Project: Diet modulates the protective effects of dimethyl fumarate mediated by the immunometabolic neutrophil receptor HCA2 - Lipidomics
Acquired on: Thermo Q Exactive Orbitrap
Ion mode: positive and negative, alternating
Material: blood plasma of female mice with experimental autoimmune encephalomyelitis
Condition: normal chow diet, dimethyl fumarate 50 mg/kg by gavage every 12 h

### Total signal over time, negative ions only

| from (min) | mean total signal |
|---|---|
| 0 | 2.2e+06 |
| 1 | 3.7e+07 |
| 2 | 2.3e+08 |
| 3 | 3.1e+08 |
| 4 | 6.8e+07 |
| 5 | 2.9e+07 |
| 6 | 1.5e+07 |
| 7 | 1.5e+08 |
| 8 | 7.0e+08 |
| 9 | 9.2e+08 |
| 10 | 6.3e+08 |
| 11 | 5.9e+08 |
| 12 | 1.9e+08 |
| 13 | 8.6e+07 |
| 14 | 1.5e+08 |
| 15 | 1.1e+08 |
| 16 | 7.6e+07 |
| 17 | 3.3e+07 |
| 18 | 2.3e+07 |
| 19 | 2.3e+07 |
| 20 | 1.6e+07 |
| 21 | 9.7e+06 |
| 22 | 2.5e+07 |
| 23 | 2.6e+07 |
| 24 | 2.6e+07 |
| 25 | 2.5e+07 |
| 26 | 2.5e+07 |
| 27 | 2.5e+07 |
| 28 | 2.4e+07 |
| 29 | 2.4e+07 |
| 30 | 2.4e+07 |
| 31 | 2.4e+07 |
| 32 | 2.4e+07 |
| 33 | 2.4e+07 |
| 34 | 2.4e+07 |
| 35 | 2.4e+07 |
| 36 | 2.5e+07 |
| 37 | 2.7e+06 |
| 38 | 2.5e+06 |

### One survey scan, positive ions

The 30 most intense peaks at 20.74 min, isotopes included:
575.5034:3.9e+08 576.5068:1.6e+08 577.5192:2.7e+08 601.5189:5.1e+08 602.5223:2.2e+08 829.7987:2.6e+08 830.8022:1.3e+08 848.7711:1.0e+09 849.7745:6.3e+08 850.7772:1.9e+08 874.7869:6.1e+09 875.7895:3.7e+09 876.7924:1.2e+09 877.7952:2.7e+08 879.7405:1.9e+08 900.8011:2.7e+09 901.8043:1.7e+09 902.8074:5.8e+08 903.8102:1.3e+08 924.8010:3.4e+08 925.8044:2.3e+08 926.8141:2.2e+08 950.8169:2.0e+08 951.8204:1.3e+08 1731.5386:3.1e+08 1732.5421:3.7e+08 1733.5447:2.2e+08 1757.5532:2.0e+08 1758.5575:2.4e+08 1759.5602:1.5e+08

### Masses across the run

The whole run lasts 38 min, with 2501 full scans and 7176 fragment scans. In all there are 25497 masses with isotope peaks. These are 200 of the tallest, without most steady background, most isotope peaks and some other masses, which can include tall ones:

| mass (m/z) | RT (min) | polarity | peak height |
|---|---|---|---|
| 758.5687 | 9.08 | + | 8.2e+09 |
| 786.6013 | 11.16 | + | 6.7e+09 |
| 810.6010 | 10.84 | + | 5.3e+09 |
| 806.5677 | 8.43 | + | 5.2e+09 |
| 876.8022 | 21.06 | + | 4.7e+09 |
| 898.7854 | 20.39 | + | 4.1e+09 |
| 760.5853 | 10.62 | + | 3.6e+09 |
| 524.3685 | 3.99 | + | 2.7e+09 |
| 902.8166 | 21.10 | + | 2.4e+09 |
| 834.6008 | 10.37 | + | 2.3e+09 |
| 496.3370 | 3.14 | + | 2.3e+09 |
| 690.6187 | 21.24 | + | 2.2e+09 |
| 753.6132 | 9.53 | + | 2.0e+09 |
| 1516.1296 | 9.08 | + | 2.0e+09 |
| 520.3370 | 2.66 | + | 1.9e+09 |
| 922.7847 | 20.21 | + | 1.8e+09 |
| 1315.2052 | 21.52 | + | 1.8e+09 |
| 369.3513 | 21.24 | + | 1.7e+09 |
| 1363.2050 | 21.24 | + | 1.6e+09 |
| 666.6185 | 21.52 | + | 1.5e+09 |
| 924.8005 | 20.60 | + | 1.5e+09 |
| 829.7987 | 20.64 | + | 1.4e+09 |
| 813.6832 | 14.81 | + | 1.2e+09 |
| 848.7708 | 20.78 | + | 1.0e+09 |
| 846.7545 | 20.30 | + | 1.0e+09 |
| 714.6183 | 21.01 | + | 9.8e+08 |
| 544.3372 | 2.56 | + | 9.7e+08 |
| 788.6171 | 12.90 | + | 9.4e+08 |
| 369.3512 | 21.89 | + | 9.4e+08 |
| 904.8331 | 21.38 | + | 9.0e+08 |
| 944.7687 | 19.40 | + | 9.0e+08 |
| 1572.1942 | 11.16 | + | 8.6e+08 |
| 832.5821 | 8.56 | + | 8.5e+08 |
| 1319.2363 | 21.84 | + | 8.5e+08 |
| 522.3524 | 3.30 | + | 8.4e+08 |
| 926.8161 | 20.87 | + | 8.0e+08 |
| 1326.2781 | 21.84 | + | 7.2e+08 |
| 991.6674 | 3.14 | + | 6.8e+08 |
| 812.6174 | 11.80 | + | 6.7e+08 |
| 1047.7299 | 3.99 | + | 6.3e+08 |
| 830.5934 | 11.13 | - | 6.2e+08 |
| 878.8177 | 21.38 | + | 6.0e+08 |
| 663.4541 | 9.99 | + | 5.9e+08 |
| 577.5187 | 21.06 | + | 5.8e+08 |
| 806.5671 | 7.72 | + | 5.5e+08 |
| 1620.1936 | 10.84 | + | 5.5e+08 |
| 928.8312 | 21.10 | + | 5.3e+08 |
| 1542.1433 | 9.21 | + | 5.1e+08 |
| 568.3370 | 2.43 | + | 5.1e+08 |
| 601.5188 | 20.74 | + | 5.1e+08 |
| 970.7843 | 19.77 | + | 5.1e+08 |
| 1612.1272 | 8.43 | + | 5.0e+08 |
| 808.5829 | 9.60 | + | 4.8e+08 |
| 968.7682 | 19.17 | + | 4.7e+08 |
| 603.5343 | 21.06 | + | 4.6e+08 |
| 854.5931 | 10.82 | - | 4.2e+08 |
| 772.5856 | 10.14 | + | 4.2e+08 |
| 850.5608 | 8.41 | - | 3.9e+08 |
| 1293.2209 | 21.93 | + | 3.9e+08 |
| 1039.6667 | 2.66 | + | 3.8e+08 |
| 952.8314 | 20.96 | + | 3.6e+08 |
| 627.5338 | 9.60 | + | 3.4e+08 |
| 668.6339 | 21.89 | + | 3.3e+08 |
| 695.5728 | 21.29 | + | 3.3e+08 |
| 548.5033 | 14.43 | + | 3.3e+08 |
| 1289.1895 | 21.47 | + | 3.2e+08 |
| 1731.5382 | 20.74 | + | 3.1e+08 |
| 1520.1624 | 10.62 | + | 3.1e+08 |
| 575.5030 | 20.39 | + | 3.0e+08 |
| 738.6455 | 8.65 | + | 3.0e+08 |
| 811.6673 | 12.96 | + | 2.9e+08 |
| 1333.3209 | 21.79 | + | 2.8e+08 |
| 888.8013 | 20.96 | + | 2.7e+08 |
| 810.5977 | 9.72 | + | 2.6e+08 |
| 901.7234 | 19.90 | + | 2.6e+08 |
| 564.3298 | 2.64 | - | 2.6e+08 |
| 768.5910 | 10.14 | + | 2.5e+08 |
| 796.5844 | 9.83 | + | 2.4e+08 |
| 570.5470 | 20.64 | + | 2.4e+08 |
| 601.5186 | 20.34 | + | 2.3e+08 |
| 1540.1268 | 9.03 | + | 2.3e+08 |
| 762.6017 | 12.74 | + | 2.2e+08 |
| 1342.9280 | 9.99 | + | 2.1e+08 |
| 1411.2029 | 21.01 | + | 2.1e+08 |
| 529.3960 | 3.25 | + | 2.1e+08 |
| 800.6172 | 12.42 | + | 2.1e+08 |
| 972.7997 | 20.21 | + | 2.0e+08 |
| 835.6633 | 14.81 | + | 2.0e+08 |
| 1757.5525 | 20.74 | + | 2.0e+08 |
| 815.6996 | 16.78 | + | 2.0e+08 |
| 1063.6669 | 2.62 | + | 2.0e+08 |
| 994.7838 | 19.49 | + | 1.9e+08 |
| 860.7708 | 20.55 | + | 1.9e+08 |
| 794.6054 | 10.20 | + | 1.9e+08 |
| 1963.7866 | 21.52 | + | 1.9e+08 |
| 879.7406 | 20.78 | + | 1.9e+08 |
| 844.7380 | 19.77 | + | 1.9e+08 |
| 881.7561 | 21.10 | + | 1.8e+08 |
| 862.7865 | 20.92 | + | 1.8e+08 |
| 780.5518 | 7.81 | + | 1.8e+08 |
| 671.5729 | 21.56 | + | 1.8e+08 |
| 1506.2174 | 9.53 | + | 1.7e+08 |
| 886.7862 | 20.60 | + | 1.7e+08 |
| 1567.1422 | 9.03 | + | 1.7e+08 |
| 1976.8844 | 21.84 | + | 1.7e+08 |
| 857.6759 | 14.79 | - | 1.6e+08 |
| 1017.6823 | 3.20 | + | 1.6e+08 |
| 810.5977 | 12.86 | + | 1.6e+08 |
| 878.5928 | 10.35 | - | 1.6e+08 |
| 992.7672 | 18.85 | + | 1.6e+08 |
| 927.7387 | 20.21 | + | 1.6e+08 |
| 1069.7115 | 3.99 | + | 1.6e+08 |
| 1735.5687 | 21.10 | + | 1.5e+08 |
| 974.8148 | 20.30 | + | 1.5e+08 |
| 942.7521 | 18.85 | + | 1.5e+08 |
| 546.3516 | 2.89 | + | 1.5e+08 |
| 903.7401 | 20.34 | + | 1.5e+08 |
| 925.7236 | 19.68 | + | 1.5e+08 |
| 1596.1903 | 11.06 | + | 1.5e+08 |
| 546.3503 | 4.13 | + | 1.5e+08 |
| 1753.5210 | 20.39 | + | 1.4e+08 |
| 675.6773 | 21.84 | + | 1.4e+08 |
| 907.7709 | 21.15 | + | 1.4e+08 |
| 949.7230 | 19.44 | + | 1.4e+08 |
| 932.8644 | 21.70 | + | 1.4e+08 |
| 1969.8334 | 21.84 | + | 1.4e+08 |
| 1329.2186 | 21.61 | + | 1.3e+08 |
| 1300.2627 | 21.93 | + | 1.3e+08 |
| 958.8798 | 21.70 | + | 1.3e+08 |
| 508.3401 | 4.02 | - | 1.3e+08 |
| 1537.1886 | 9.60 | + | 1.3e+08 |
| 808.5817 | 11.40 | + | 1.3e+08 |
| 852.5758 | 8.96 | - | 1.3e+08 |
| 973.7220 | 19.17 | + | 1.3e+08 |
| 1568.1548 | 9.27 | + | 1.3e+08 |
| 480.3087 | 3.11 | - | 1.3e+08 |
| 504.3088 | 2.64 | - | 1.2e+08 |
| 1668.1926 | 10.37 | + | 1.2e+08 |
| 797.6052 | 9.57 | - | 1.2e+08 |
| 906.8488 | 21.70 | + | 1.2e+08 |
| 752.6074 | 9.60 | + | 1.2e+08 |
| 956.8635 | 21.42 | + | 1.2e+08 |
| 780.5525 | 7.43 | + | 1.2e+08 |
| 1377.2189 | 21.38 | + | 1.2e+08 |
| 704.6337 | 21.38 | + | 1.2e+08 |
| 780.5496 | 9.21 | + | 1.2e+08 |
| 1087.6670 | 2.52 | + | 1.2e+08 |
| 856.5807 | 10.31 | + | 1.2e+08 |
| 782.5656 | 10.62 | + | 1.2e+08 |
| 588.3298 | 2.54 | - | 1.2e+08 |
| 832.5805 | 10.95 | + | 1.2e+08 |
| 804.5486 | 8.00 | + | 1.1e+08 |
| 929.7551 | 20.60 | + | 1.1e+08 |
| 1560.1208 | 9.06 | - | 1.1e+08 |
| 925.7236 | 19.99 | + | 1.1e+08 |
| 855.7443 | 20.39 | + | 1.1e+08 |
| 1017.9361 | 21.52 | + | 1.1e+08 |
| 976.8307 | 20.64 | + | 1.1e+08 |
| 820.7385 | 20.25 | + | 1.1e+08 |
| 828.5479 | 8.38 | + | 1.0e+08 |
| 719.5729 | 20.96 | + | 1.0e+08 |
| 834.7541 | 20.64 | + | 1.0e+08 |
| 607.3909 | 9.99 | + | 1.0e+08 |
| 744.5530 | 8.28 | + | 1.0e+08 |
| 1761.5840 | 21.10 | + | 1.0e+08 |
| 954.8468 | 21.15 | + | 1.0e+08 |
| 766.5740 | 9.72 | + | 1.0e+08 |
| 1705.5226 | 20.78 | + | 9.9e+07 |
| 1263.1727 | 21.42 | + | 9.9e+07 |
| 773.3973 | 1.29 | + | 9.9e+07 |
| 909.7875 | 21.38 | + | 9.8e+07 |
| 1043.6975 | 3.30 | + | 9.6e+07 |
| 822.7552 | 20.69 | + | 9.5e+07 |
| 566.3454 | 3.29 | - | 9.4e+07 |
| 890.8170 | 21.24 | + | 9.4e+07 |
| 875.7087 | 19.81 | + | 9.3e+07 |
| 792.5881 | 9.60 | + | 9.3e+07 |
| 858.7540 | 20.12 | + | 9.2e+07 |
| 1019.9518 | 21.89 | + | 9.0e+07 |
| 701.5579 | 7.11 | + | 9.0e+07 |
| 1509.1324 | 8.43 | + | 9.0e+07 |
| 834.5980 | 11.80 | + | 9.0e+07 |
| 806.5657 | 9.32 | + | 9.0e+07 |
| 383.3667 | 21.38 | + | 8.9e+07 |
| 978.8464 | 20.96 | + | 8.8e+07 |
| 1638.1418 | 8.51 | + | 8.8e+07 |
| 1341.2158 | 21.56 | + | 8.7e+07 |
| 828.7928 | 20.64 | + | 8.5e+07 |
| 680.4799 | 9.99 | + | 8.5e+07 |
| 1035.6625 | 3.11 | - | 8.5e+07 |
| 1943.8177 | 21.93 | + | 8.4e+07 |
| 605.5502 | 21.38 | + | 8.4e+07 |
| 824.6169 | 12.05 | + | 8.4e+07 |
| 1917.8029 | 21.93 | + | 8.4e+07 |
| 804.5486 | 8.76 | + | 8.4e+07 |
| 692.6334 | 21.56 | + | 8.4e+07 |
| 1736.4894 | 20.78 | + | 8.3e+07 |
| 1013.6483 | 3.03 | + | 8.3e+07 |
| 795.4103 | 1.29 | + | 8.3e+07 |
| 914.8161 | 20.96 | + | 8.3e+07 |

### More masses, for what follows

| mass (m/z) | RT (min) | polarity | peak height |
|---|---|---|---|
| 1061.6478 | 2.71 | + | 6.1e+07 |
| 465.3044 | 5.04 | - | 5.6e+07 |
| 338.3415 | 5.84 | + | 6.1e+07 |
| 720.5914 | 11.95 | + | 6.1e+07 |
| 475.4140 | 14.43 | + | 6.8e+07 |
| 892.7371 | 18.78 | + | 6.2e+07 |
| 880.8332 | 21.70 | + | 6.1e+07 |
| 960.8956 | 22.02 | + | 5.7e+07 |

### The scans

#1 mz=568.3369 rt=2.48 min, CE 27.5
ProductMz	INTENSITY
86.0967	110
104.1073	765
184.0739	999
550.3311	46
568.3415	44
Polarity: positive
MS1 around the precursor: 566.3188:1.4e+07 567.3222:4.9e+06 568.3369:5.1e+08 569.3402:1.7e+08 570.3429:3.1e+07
Lipid: LPC 22:6 (C30H50NO7P, [M+H]+). The chain is known only by its carbons and double bonds.
Annotated peaks: 568.3415: C30H51NO7P+ precursor | 550.3311: C30H49NO6P+ (H2O lost) | 184.0739: C5H15NO4P+ | 104.1073: C5H14NO+ | 86.0967: C5H12N+

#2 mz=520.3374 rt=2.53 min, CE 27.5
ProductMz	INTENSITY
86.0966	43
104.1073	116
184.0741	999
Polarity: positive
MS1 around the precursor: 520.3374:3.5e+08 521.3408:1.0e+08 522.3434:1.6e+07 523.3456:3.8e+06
Lipid: LPC 18:2 (C26H50NO7P, [M+H]+).
Annotated peaks: 184.0741: C5H15NO4P+ | 104.1073: C5H14NO+ | 86.0966: C5H12N+

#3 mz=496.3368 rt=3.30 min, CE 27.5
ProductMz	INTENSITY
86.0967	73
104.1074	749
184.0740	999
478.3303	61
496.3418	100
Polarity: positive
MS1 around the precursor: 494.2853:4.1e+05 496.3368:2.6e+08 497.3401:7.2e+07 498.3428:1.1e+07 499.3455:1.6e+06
[M+H]+ of LPC 16:0, C24H50NO7P (rule-based lipid annotation). The spectrum gives chain length, not branching or attachment site.
Annotated peaks: 496.3418: C24H51NO7P+ precursor | 478.3303: C24H49NO6P+ (H2O lost) | 184.0740: C5H15NO4P+ | 104.1074: C5H14NO+ | 86.0967: C5H12N+

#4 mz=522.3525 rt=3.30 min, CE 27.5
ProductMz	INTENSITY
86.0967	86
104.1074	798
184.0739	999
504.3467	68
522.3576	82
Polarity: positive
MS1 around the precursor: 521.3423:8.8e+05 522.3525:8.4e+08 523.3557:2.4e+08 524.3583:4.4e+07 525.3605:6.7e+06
LPC 18:1, C26H52NO7P, [M+H]+; lysophosphatidylcholine by its class-specific fragments.
Annotated peaks: 522.3576: C26H53NO7P+ precursor | 504.3467: C26H51NO6P+ (H2O lost) | 184.0739: C5H15NO4P+ | 104.1074: C5H14NO+ | 86.0967: C5H12N+

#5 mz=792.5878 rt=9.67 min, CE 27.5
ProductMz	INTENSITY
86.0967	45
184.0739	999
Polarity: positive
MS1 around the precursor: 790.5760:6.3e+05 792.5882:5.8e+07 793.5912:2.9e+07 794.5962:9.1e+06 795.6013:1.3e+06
Level 3: PC O-38:6 | C46H82NO7P | [M+H]+. Only the total of carbons and double bonds is known.
Annotated peaks: 184.0739: C5H15NO4P+ | 86.0967: C5H12N+

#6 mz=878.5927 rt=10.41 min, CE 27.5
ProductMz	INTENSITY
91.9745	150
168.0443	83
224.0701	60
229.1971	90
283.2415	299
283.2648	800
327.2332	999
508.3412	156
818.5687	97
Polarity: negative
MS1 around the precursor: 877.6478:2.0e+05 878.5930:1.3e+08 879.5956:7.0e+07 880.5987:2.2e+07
phosphatidylcholine; PC 18:0_22:6; C48H84NO8P; [M+HCOO]-.
Annotated peaks: 818.5687: C47H81NO8P- (C2H4O2 lost) | 283.2648: C18H35O2- | 229.1971: C17H25- | 224.0701: C7H15NO5P- | 168.0443: C4H11NO4P-

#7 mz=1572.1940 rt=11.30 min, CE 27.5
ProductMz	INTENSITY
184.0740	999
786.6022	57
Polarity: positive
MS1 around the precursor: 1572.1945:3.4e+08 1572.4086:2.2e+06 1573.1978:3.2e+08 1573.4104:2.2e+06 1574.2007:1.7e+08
[2M+H]+ of PC 36:2, C44H84NO8P. Another ion of the same compound would help confirm this.
Annotated peaks: 184.0740: C5H15NO4P+

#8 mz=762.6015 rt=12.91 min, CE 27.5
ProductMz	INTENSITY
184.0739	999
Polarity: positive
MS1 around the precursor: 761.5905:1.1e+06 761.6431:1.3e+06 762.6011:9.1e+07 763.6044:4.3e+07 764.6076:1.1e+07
[M+H]+ of PC 34:0, C42H84NO8P.
Annotated peaks: 184.0739: C5H15NO4P+

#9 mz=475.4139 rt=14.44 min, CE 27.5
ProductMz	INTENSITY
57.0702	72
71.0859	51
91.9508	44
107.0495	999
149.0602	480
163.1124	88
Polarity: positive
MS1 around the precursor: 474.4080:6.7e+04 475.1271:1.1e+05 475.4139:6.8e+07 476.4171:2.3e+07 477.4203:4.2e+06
[M+H]+ of C31H54O3; probably octadecyl 3-(3-tert-butyl-4-hydroxyphenyl)propanoate, CCCCCCCCCCCCCCCCCCOC(=O)CCc1ccc(O)c(C(C)(C)C)c1 or a near isomer. Class: Fatty Acyls.
Annotated peaks: 163.1124: C11H15O+ | 149.0602: C9H9O2+ | 107.0495: C7H7O+ | 71.0859: C5H11+ | 57.0702: C4H9+

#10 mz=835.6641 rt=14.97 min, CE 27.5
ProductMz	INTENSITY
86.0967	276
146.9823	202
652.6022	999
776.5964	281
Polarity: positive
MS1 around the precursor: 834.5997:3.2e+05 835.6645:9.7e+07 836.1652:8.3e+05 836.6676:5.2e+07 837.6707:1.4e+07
[M+Na]+ of SM 42:2;O2, C47H93N2O6P.
Annotated peaks: 776.5964: C44H84NNaO6P+ (C3H9N lost) | 146.9823: C2H5NaO4P+ | 86.0967: C5H12N+

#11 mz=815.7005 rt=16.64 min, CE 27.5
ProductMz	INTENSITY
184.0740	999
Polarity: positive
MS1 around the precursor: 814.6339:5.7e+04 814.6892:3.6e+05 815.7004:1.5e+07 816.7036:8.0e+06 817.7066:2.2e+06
[M+H]+ of SM 42:1;O2, C47H95N2O6P.
Annotated peaks: 184.0740: C5H15NO4P+

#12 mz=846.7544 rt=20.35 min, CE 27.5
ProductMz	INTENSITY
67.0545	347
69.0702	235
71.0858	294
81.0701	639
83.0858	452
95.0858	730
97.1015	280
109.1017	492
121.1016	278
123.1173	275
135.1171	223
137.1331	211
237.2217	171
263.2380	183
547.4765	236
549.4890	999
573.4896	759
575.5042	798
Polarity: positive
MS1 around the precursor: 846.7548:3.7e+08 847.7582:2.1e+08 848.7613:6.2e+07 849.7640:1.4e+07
triacylglycerol; TG 50:3; C53H96O6; [M+NH4]+.
Annotated peaks: 575.5042: C37H67O4+ | 573.4896: C37H65O4+ | 549.4890: C35H65O4+ | 547.4765: C35H63O4+ | 263.2380: C18H31O+ | 237.2217: C16H29O+ | 137.1331: C10H17+ | 135.1171: C10H15+ | 123.1173: C9H15+ | 121.1016: C9H13+ | 109.1017: C8H13+ | 97.1015: C7H13+ | 95.0858: C7H11+ | 83.0858: C6H11+ | 81.0701: C6H9+ | 71.0858: C5H11+ | 69.0702: C5H9+ | 67.0545: C5H7+

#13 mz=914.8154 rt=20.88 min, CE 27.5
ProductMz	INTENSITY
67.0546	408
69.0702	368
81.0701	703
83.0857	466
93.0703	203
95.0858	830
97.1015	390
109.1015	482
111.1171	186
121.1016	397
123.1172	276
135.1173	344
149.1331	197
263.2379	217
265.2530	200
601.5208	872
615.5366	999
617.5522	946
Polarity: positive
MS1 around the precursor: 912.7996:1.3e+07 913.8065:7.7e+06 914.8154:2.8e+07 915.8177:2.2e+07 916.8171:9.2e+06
triacylglycerol; TG 55:4; C58H104O6; [M+NH4]+.
Annotated peaks: 617.5522: C40H73O4+ | 615.5366: C40H71O4+ | 601.5208: C39H69O4+ | 265.2530: C18H33O+ | 263.2379: C18H31O+ | 149.1331: C11H17+ | 135.1173: C10H15+ | 123.1172: C9H15+ | 121.1016: C9H13+ | 111.1171: C8H15+ | 109.1015: C8H13+ | 97.1015: C7H13+ | 95.0858: C7H11+ | 93.0703: C7H9+ | 83.0857: C6H11+ | 81.0701: C6H9+ | 69.0702: C5H9+ | 67.0546: C5H7+

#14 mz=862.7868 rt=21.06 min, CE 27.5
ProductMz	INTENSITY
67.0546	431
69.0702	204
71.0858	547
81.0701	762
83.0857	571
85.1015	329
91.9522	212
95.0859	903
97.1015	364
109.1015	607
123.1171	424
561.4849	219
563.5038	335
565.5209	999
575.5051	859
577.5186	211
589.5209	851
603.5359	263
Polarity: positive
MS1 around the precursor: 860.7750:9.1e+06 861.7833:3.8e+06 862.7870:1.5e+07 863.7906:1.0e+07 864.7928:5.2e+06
Level 3: TG 51:2 | C54H100O6 | [M+NH4]+.
Annotated peaks: 603.5359: C39H71O4+ | 589.5209: C38H69O4+ | 577.5186: C37H69O4+ | 575.5051: C37H67O4+ | 565.5209: C36H69O4+ | 563.5038: C36H67O4+ | 561.4849: C36H65O4+ | 123.1171: C9H15+ | 109.1015: C8H13+ | 97.1015: C7H13+ | 95.0859: C7H11+ | 85.1015: C6H13+ | 83.0857: C6H11+ | 81.0701: C6H9+ | 71.0858: C5H11+ | 69.0702: C5H9+ | 67.0546: C5H7+

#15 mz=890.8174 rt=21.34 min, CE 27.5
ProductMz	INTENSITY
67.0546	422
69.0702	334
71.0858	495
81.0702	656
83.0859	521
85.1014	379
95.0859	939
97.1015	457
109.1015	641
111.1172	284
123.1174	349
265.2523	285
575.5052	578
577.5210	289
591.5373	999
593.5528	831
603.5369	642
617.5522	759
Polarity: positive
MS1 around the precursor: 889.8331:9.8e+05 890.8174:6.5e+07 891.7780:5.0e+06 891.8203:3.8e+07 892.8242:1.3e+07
Lipid: TG 53:2 (C56H104O6, [M+NH4]+).
Annotated peaks: 617.5522: C40H73O4+ | 603.5369: C39H71O4+ | 593.5528: C38H73O4+ | 591.5373: C38H71O4+ | 577.5210: C37H69O4+ | 575.5052: C37H67O4+ | 265.2523: C18H33O+ | 123.1174: C9H15+ | 111.1172: C8H15+ | 109.1015: C8H13+ | 97.1015: C7H13+ | 95.0859: C7H11+ | 85.1014: C6H13+ | 83.0859: C6H11+ | 81.0702: C6H9+ | 71.0858: C5H11+ | 69.0702: C5H9+ | 67.0546: C5H7+

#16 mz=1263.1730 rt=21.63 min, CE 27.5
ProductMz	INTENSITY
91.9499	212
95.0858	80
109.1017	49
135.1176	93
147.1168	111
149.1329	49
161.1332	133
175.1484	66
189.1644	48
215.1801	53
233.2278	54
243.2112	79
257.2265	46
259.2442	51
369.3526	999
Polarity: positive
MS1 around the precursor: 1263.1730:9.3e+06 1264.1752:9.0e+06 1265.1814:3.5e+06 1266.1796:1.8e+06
Probably CE 16:1, C43H74O2, as [2M+NH4]+. Another ion of the same compound would help confirm this.
Annotated peaks: 369.3526: C27H45+ | 259.2442: C19H31+ | 257.2265: C19H29+ | 243.2112: C18H27+ | 233.2278: C17H29+ | 215.1801: C16H23+ | 189.1644: C14H21+ | 175.1484: C13H19+ | 161.1332: C12H17+ | 149.1329: C11H17+ | 147.1168: C11H15+ | 135.1176: C10H15+ | 109.1017: C8H13+ | 95.0858: C7H11+

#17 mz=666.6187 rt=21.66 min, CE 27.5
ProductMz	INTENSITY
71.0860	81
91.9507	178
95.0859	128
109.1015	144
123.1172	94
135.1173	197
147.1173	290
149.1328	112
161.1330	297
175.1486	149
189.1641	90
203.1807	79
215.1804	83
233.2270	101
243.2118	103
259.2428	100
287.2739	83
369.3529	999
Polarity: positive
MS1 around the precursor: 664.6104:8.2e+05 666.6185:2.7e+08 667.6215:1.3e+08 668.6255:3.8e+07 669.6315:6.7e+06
Fragments are those of a cholesteryl ester. Mass fits CE 18:2, C45H76O2, as [M+NH4]+. The chain is known only by its carbons and double bonds.
Annotated peaks: 369.3529: C27H45+ | 287.2739: C21H35+ | 259.2428: C19H31+ | 243.2118: C18H27+ | 233.2270: C17H29+ | 215.1804: C16H23+ | 203.1807: C15H23+ | 189.1641: C14H21+ | 175.1486: C13H19+ | 161.1330: C12H17+ | 149.1328: C11H17+ | 147.1173: C11H15+ | 135.1173: C10H15+ | 123.1172: C9H15+ | 109.1015: C8H13+ | 95.0859: C7H11+ | 71.0860: C5H11+

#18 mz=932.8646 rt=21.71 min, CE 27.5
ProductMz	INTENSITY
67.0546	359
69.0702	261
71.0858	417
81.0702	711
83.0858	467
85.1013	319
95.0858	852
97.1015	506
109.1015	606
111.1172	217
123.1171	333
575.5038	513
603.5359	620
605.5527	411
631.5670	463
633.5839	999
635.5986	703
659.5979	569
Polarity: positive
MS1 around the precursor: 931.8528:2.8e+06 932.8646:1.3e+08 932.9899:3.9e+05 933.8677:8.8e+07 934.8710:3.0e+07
Level 3: TG 56:2 | C59H110O6 | [M+NH4]+. Sum composition; the individual chains are not resolved.
Annotated peaks: 659.5979: C43H79O4+ | 635.5986: C41H79O4+ | 633.5839: C41H77O4+ | 631.5670: C41H75O4+ | 605.5527: C39H73O4+ | 603.5359: C39H71O4+ | 575.5038: C37H67O4+ | 123.1171: C9H15+ | 111.1172: C8H15+ | 109.1015: C8H13+ | 97.1015: C7H13+ | 95.0858: C7H11+ | 85.1013: C6H13+ | 83.0858: C6H11+ | 81.0702: C6H9+ | 71.0858: C5H11+ | 69.0702: C5H9+ | 67.0546: C5H7+

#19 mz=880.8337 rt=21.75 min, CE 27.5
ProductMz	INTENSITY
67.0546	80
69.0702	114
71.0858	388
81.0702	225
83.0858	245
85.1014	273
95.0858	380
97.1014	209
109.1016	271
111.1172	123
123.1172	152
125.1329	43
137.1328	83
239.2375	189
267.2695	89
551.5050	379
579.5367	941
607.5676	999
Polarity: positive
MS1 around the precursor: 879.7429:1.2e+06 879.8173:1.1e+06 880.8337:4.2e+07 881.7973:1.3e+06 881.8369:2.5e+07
[M+NH4]+ of TG 52:0, C55H106O6 (rule-based lipid annotation).
Annotated peaks: 607.5676: C39H75O4+ | 579.5367: C37H71O4+ | 551.5050: C35H67O4+ | 267.2695: C18H35O+ | 239.2375: C16H31O+ | 137.1328: C10H17+ | 125.1329: C9H17+ | 123.1172: C9H15+ | 111.1172: C8H15+ | 109.1016: C8H13+ | 97.1014: C7H13+ | 95.0858: C7H11+ | 85.1014: C6H13+ | 83.0858: C6H11+ | 81.0702: C6H9+ | 71.0858: C5H11+ | 69.0702: C5H9+ | 67.0546: C5H7+

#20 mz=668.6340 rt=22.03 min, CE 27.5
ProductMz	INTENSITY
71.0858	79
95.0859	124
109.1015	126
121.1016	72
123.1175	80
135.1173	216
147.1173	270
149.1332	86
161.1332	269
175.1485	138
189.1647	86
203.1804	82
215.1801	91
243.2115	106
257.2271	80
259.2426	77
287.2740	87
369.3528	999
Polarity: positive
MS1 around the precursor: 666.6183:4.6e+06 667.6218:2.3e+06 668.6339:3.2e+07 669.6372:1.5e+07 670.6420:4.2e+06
[M+NH4]+ of CE 18:1, C45H78O2 (rule-based lipid annotation).
Annotated peaks: 369.3528: C27H45+ | 287.2740: C21H35+ | 259.2426: C19H31+ | 257.2271: C19H29+ | 243.2115: C18H27+ | 215.1801: C16H23+ | 203.1804: C15H23+ | 189.1647: C14H21+ | 175.1485: C13H19+ | 161.1332: C12H17+ | 149.1332: C11H17+ | 147.1173: C11H15+ | 135.1173: C10H15+ | 123.1175: C9H15+ | 121.1016: C9H13+ | 109.1015: C8H13+ | 95.0859: C7H11+ | 71.0858: C5H11+

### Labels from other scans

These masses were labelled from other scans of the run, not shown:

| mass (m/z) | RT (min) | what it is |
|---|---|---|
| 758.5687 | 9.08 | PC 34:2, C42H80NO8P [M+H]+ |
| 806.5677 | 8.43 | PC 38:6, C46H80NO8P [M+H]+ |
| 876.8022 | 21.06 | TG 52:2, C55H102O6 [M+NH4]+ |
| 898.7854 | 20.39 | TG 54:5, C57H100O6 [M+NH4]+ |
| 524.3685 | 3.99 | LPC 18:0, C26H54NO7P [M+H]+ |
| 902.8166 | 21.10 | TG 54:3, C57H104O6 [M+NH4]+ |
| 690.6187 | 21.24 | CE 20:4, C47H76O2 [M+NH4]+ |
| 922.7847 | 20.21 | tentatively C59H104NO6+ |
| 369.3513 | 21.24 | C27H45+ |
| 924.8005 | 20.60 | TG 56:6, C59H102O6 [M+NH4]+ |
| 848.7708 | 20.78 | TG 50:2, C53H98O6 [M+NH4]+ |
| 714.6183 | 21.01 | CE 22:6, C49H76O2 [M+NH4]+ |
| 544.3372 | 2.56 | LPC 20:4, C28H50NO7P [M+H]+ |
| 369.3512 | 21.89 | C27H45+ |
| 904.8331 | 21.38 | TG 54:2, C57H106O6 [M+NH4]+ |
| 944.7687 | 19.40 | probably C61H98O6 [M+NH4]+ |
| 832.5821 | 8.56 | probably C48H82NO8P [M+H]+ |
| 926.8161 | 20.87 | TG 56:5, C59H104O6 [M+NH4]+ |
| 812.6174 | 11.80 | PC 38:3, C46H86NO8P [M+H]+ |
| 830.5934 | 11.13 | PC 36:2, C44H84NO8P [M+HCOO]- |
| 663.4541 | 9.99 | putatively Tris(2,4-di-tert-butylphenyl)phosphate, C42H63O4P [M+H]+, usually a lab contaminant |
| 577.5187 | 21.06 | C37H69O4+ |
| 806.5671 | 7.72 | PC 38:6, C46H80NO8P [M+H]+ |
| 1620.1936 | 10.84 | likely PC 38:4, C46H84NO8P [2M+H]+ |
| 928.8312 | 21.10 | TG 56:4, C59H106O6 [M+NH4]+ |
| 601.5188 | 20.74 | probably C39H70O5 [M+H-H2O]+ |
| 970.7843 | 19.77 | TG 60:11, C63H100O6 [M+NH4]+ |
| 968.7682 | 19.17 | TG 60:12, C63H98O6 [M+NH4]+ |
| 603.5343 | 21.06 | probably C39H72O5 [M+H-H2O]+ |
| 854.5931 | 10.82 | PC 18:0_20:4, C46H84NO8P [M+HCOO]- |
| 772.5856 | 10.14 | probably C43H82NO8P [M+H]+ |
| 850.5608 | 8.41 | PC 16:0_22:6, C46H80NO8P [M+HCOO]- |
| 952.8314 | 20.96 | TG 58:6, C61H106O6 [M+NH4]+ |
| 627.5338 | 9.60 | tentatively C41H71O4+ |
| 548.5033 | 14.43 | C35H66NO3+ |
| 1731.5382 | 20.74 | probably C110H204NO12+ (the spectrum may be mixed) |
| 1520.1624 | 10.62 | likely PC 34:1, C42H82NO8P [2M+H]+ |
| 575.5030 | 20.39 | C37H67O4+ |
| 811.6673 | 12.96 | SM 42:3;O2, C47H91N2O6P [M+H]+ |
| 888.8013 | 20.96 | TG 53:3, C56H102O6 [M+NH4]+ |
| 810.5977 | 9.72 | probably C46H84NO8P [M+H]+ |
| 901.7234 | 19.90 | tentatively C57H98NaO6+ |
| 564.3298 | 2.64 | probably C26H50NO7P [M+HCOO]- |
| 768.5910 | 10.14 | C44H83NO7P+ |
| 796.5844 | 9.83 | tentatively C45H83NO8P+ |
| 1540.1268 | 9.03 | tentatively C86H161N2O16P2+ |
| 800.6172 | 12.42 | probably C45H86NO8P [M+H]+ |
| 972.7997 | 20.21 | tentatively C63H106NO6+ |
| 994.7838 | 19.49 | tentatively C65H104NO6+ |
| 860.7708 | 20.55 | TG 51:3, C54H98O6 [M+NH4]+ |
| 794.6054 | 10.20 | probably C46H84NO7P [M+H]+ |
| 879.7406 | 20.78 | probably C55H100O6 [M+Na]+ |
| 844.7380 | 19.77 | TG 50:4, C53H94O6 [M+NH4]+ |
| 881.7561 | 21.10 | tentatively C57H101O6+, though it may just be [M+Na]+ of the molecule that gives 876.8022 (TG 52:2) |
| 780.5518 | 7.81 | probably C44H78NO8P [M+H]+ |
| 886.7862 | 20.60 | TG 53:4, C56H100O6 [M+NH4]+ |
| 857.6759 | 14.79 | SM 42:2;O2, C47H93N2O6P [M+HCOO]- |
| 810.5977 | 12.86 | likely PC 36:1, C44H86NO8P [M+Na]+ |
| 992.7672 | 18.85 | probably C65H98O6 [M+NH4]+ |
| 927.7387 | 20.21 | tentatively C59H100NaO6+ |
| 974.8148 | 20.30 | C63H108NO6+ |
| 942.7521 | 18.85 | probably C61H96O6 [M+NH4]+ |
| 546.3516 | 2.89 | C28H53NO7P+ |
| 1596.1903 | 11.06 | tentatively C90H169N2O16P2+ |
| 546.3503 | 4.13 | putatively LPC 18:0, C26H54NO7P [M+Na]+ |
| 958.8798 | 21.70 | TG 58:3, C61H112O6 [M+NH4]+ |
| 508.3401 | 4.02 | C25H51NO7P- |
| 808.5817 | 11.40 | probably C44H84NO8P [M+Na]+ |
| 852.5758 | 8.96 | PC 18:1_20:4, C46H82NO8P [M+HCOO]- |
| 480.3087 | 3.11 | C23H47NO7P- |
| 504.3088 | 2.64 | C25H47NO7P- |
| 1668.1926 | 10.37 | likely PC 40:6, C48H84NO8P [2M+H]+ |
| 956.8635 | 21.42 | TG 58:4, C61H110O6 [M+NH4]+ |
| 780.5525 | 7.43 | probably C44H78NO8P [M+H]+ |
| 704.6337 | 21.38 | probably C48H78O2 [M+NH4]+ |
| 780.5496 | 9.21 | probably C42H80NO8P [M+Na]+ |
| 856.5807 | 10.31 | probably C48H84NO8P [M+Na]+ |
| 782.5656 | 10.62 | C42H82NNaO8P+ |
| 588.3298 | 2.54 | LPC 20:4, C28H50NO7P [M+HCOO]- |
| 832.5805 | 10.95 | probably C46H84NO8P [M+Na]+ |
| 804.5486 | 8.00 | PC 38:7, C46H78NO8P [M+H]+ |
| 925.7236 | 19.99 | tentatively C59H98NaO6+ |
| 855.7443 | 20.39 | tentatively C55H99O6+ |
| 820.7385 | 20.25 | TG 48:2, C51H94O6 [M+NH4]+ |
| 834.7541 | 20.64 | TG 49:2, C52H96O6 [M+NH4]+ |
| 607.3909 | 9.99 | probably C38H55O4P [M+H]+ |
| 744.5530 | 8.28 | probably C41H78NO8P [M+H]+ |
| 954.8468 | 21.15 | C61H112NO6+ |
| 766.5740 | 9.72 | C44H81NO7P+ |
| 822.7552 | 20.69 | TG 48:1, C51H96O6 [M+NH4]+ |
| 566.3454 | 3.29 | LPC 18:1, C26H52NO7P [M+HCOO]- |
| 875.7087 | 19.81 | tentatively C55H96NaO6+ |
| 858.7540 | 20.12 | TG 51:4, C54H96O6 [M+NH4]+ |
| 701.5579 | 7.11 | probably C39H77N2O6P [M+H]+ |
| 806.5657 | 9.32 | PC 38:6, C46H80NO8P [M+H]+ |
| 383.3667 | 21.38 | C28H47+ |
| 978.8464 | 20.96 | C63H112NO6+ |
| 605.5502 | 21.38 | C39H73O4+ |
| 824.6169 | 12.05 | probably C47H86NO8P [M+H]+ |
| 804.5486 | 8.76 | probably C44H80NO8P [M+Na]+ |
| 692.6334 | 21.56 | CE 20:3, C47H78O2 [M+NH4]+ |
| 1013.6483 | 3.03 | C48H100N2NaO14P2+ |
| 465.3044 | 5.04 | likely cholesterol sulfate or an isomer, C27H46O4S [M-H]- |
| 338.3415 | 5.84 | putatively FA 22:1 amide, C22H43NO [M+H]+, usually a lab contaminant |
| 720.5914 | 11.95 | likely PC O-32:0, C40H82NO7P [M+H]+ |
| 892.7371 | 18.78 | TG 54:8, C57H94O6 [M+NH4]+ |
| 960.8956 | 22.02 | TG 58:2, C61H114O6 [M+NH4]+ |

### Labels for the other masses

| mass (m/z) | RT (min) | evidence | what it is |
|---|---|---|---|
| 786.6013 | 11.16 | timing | probably [M+H]+ of the molecule that gives 1572.1942 (likely PC 36:2) |
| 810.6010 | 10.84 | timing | probably [M+H]+ of the molecule that gives 1620.1936 (likely PC 38:4) |
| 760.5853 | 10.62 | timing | probably [M+H]+ of the molecule that gives 1520.1624 (likely PC 34:1) |
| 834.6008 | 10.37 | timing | probably [M+H]+ of the molecule that gives 1668.1926 (likely PC 40:6) |
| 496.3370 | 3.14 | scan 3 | LPC 16:0, C24H50NO7P [M+H]+ |
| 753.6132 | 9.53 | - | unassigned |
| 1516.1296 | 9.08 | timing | probably [2M+H]+ of the molecule that gives 758.5687 (PC 34:2) |
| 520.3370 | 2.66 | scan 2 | LPC 18:2, C26H50NO7P [M+H]+ |
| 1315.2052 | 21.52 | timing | probably [2M+NH4]+ of the molecule that gives 666.6185 (CE 18:2) |
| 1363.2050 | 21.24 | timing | probably [2M+NH4]+ of the molecule that gives 690.6187 (CE 20:4) |
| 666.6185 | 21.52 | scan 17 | CE 18:2, C45H76O2 [M+NH4]+ |
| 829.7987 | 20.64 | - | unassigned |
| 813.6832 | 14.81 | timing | probably [M+H]+ of the molecule that gives 835.6633 (SM 42:2;O2) |
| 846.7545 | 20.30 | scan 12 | TG 50:3, C53H96O6 [M+NH4]+ |
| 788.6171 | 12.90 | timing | probably [M+H]+ of the molecule that gives 810.5977 (likely PC 36:1) |
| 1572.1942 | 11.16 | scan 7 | likely PC 36:2, C44H84NO8P [2M+H]+ |
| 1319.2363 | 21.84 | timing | probably [2M+NH4]+ of the molecule that gives 668.6339 (CE 18:1) |
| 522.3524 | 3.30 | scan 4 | LPC 18:1, C26H52NO7P [M+H]+ |
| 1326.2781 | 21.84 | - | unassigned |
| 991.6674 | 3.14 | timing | probably [2M+H]+ of the molecule that gives 496.3370 (LPC 16:0) |
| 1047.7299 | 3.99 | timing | probably [2M+H]+ of the molecule that gives 524.3685 (LPC 18:0) |
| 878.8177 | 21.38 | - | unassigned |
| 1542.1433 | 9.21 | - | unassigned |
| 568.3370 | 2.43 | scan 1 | LPC 22:6, C30H50NO7P [M+H]+ |
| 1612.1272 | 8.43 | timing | probably [2M+H]+ of the molecule that gives 806.5677 (PC 38:6) |
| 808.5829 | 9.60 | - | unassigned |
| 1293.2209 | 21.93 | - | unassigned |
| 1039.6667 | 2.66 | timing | probably [2M+H]+ of the molecule that gives 520.3370 (LPC 18:2) |
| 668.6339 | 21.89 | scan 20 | CE 18:1, C45H78O2 [M+NH4]+ |
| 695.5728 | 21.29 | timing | probably [M+Na]+ of the molecule that gives 690.6187 (CE 20:4) |
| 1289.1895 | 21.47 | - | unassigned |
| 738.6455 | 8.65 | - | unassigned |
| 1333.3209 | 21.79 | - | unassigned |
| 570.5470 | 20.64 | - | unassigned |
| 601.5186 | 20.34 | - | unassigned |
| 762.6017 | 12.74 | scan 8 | PC 34:0, C42H84NO8P [M+H]+ |
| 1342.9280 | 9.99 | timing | probably [2M+NH4]+ of the molecule that gives 663.4541 (putatively Tris(2,4-di-tert-butylphenyl)phosphate), usually a lab contaminant |
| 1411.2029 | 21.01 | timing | probably [2M+NH4]+ of the molecule that gives 714.6183 (CE 22:6) |
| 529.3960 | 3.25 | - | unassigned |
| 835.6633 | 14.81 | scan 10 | SM 42:2;O2, C47H93N2O6P [M+Na]+ |
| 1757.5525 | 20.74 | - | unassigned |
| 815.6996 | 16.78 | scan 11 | SM 42:1;O2, C47H95N2O6P [M+H]+ |
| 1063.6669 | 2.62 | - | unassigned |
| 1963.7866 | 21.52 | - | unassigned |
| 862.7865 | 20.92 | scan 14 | TG 51:2, C54H100O6 [M+NH4]+ |
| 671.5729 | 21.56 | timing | probably [M+Na]+ of the molecule that gives 666.6185 (CE 18:2) |
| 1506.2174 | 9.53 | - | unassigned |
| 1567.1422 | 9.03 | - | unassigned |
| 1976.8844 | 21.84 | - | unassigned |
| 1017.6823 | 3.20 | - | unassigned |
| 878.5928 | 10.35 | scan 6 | PC 18:0_22:6, C48H84NO8P [M+HCOO]- |
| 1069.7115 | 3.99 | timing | probably [2M+Na]+ of the molecule that gives 524.3685 (LPC 18:0) |
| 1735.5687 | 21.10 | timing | probably [2M+NH4]+ of the molecule that gives 876.8022 (TG 52:2) |
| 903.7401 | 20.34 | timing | probably [M+Na]+ of the molecule that gives 898.7854 (TG 54:5) |
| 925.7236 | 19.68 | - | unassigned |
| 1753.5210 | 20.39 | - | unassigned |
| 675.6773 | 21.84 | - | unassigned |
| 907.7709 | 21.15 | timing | probably [M+Na]+ of the molecule that gives 902.8166 (TG 54:3) |
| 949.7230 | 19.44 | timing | probably [M+Na]+ of the molecule that gives 944.7687 (C61H98O6) |
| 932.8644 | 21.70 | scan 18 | TG 56:2, C59H110O6 [M+NH4]+ |
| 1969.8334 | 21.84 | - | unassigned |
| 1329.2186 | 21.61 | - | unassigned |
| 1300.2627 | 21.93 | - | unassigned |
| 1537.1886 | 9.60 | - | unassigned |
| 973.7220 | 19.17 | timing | probably [M+Na]+ of the molecule that gives 968.7682 (TG 60:12) |
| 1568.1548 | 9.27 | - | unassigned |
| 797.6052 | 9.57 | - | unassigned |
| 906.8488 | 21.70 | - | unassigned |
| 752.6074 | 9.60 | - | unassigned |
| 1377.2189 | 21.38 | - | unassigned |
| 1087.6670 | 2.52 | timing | probably [2M+H]+ of the molecule that gives 544.3372 (LPC 20:4) |
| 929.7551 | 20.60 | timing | probably [M+Na]+ of the molecule that gives 924.8005 (TG 56:6) |
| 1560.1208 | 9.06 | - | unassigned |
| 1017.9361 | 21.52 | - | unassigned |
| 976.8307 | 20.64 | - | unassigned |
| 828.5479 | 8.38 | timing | probably [M+Na]+ of the molecule that gives 806.5677 (PC 38:6) |
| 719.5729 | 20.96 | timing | probably [M+Na]+ of the molecule that gives 714.6183 (CE 22:6) |
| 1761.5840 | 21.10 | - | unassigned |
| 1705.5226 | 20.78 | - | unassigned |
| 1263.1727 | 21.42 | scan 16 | likely CE 16:1, C43H74O2 [2M+NH4]+ |
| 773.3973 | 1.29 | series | probably a PEG-type polymer or detergent, in a series with steps of C2H4O |
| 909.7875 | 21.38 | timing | probably [M+Na]+ of the molecule that gives 904.8331 (TG 54:2) |
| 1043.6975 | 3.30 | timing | probably [2M+H]+ of the molecule that gives 522.3524 (LPC 18:1) |
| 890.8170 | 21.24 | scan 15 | TG 53:2, C56H104O6 [M+NH4]+ |
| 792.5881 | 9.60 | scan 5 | PC O-38:6, C46H82NO7P [M+H]+ |
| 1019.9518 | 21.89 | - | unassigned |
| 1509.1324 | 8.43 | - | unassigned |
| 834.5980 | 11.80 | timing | probably [M+Na]+ of the molecule that gives 812.6174 (PC 38:3) |
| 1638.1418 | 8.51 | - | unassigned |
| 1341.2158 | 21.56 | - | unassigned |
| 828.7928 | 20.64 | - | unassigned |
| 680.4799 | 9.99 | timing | probably [M+NH4]+ of the molecule that gives 663.4541 (putatively Tris(2,4-di-tert-butylphenyl)phosphate), usually a lab contaminant |
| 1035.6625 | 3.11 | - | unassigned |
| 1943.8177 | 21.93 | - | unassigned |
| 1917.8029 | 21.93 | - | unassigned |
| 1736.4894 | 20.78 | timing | probably [2M+Na]+ of the molecule that gives 879.7406 (C55H100O6) |
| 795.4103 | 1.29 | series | probably a PEG-type polymer or detergent, in a series with steps of C2H4O |
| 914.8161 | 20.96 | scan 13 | TG 55:4, C58H104O6 [M+NH4]+ |
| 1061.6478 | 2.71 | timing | probably [2M+Na]+ of the molecule that gives 520.3370 (LPC 18:2) |
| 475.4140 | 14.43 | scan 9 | likely octadecyl 3-(3-tert-butyl-4-hydroxyphenyl)propanoate or an isomer, C31H54O3 [M+H]+, usually a lab contaminant |
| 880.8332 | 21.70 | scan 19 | TG 52:0, C55H106O6 [M+NH4]+ |

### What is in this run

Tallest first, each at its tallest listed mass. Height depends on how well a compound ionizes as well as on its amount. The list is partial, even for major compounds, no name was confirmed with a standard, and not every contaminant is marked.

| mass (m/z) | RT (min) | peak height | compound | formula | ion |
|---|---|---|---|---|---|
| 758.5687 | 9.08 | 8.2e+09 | PC 34:2 | C42H80NO8P | [M+H]+ |
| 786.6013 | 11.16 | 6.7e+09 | likely PC 36:2 | C44H84NO8P | probably [M+H]+ |
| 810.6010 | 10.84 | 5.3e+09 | likely PC 38:4 | C46H84NO8P | probably [M+H]+ |
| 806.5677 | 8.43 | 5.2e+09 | PC 38:6 | C46H80NO8P | [M+H]+ |
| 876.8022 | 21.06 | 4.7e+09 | TG 52:2 | C55H102O6 | [M+NH4]+ |
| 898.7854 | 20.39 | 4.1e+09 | TG 54:5 | C57H100O6 | [M+NH4]+ |
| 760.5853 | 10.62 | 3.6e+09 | likely PC 34:1 | C42H82NO8P | probably [M+H]+ |
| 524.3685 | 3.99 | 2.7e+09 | LPC 18:0 | C26H54NO7P | [M+H]+ |
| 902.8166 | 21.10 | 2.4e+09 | TG 54:3 | C57H104O6 | [M+NH4]+ |
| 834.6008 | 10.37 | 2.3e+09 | likely PC 40:6 | C48H84NO8P | probably [M+H]+ |
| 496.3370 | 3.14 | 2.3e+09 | LPC 16:0 | C24H50NO7P | [M+H]+ |
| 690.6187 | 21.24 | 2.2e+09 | CE 20:4 | C47H76O2 | [M+NH4]+ |
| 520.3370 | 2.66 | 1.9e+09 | LPC 18:2 | C26H50NO7P | [M+H]+ |
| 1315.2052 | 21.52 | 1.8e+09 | CE 18:2 | C45H76O2 | probably [2M+NH4]+ |
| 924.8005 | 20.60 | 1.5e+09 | TG 56:6 | C59H102O6 | [M+NH4]+ |
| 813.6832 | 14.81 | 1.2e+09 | SM 42:2;O2 | C47H93N2O6P | probably [M+H]+ |
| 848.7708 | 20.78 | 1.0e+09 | TG 50:2 | C53H98O6 | [M+NH4]+ |
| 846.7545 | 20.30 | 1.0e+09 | TG 50:3 | C53H96O6 | [M+NH4]+ |
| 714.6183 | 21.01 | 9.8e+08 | CE 22:6 | C49H76O2 | [M+NH4]+ |
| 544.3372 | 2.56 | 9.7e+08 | LPC 20:4 | C28H50NO7P | [M+H]+ |
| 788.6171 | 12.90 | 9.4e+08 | likely PC 36:1 | C44H86NO8P | probably [M+H]+ |
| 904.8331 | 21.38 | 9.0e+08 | TG 54:2 | C57H106O6 | [M+NH4]+ |
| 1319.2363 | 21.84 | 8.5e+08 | CE 18:1 | C45H78O2 | probably [2M+NH4]+ |
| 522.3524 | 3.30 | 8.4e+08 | LPC 18:1 | C26H52NO7P | [M+H]+ |
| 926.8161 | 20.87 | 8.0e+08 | TG 56:5 | C59H104O6 | [M+NH4]+ |
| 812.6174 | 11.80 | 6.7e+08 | PC 38:3 | C46H86NO8P | [M+H]+ |
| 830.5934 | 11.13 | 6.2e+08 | PC 36:2 | C44H84NO8P | [M+HCOO]- |
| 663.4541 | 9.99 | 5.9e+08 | putatively Tris(2,4-di-tert-butylphenyl)phosphate, usually a lab contaminant | C42H63O4P | [M+H]+ |
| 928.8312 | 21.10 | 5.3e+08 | TG 56:4 | C59H106O6 | [M+NH4]+ |
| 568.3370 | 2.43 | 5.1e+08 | LPC 22:6 | C30H50NO7P | [M+H]+ |
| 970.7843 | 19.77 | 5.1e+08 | TG 60:11 | C63H100O6 | [M+NH4]+ |
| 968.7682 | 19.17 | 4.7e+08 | TG 60:12 | C63H98O6 | [M+NH4]+ |
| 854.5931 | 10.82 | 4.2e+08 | PC 18:0_20:4 | C46H84NO8P | [M+HCOO]- |
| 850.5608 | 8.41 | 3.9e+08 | PC 16:0_22:6 | C46H80NO8P | [M+HCOO]- |
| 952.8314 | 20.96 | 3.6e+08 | TG 58:6 | C61H106O6 | [M+NH4]+ |
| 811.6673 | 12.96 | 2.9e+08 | SM 42:3;O2 | C47H91N2O6P | [M+H]+ |
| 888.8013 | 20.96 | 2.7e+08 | TG 53:3 | C56H102O6 | [M+NH4]+ |
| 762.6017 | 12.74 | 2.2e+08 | PC 34:0 | C42H84NO8P | [M+H]+ |
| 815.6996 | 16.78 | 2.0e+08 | SM 42:1;O2 | C47H95N2O6P | [M+H]+ |
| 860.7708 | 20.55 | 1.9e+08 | TG 51:3 | C54H98O6 | [M+NH4]+ |
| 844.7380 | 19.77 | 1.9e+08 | TG 50:4 | C53H94O6 | [M+NH4]+ |
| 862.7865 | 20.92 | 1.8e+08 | TG 51:2 | C54H100O6 | [M+NH4]+ |
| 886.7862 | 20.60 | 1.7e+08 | TG 53:4 | C56H100O6 | [M+NH4]+ |
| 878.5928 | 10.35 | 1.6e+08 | PC 18:0_22:6 | C48H84NO8P | [M+HCOO]- |
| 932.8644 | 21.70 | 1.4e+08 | TG 56:2 | C59H110O6 | [M+NH4]+ |
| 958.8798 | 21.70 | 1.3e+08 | TG 58:3 | C61H112O6 | [M+NH4]+ |
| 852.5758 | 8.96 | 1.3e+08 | PC 18:1_20:4 | C46H82NO8P | [M+HCOO]- |
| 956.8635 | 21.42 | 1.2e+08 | TG 58:4 | C61H110O6 | [M+NH4]+ |
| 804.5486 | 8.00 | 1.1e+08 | PC 38:7 | C46H78NO8P | [M+H]+ |
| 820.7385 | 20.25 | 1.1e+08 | TG 48:2 | C51H94O6 | [M+NH4]+ |
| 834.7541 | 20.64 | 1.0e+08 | TG 49:2 | C52H96O6 | [M+NH4]+ |
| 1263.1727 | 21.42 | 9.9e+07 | likely CE 16:1 | C43H74O2 | [2M+NH4]+ |
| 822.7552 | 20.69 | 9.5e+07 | TG 48:1 | C51H96O6 | [M+NH4]+ |
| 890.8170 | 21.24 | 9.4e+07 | TG 53:2 | C56H104O6 | [M+NH4]+ |
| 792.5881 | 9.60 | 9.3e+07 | PC O-38:6 | C46H82NO7P | [M+H]+ |
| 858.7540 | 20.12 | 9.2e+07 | TG 51:4 | C54H96O6 | [M+NH4]+ |
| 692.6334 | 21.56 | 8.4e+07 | CE 20:3 | C47H78O2 | [M+NH4]+ |
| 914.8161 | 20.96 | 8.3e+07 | TG 55:4 | C58H104O6 | [M+NH4]+ |
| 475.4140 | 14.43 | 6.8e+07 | likely octadecyl 3-(3-tert-butyl-4-hydroxyphenyl)propanoate or an isomer, usually a lab contaminant | C31H54O3 | [M+H]+ |
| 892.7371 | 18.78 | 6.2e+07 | TG 54:8 | C57H94O6 | [M+NH4]+ |
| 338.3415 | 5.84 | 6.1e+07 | putatively FA 22:1 amide, usually a lab contaminant | C22H43NO | [M+H]+ |
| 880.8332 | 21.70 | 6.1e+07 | TG 52:0 | C55H106O6 | [M+NH4]+ |
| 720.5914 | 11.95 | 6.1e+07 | likely PC O-32:0 | C40H82NO7P | [M+H]+ |
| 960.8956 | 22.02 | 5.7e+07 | TG 58:2 | C61H114O6 | [M+NH4]+ |
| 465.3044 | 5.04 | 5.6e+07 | likely cholesterol sulfate or an isomer | C27H46O4S | [M-H]- |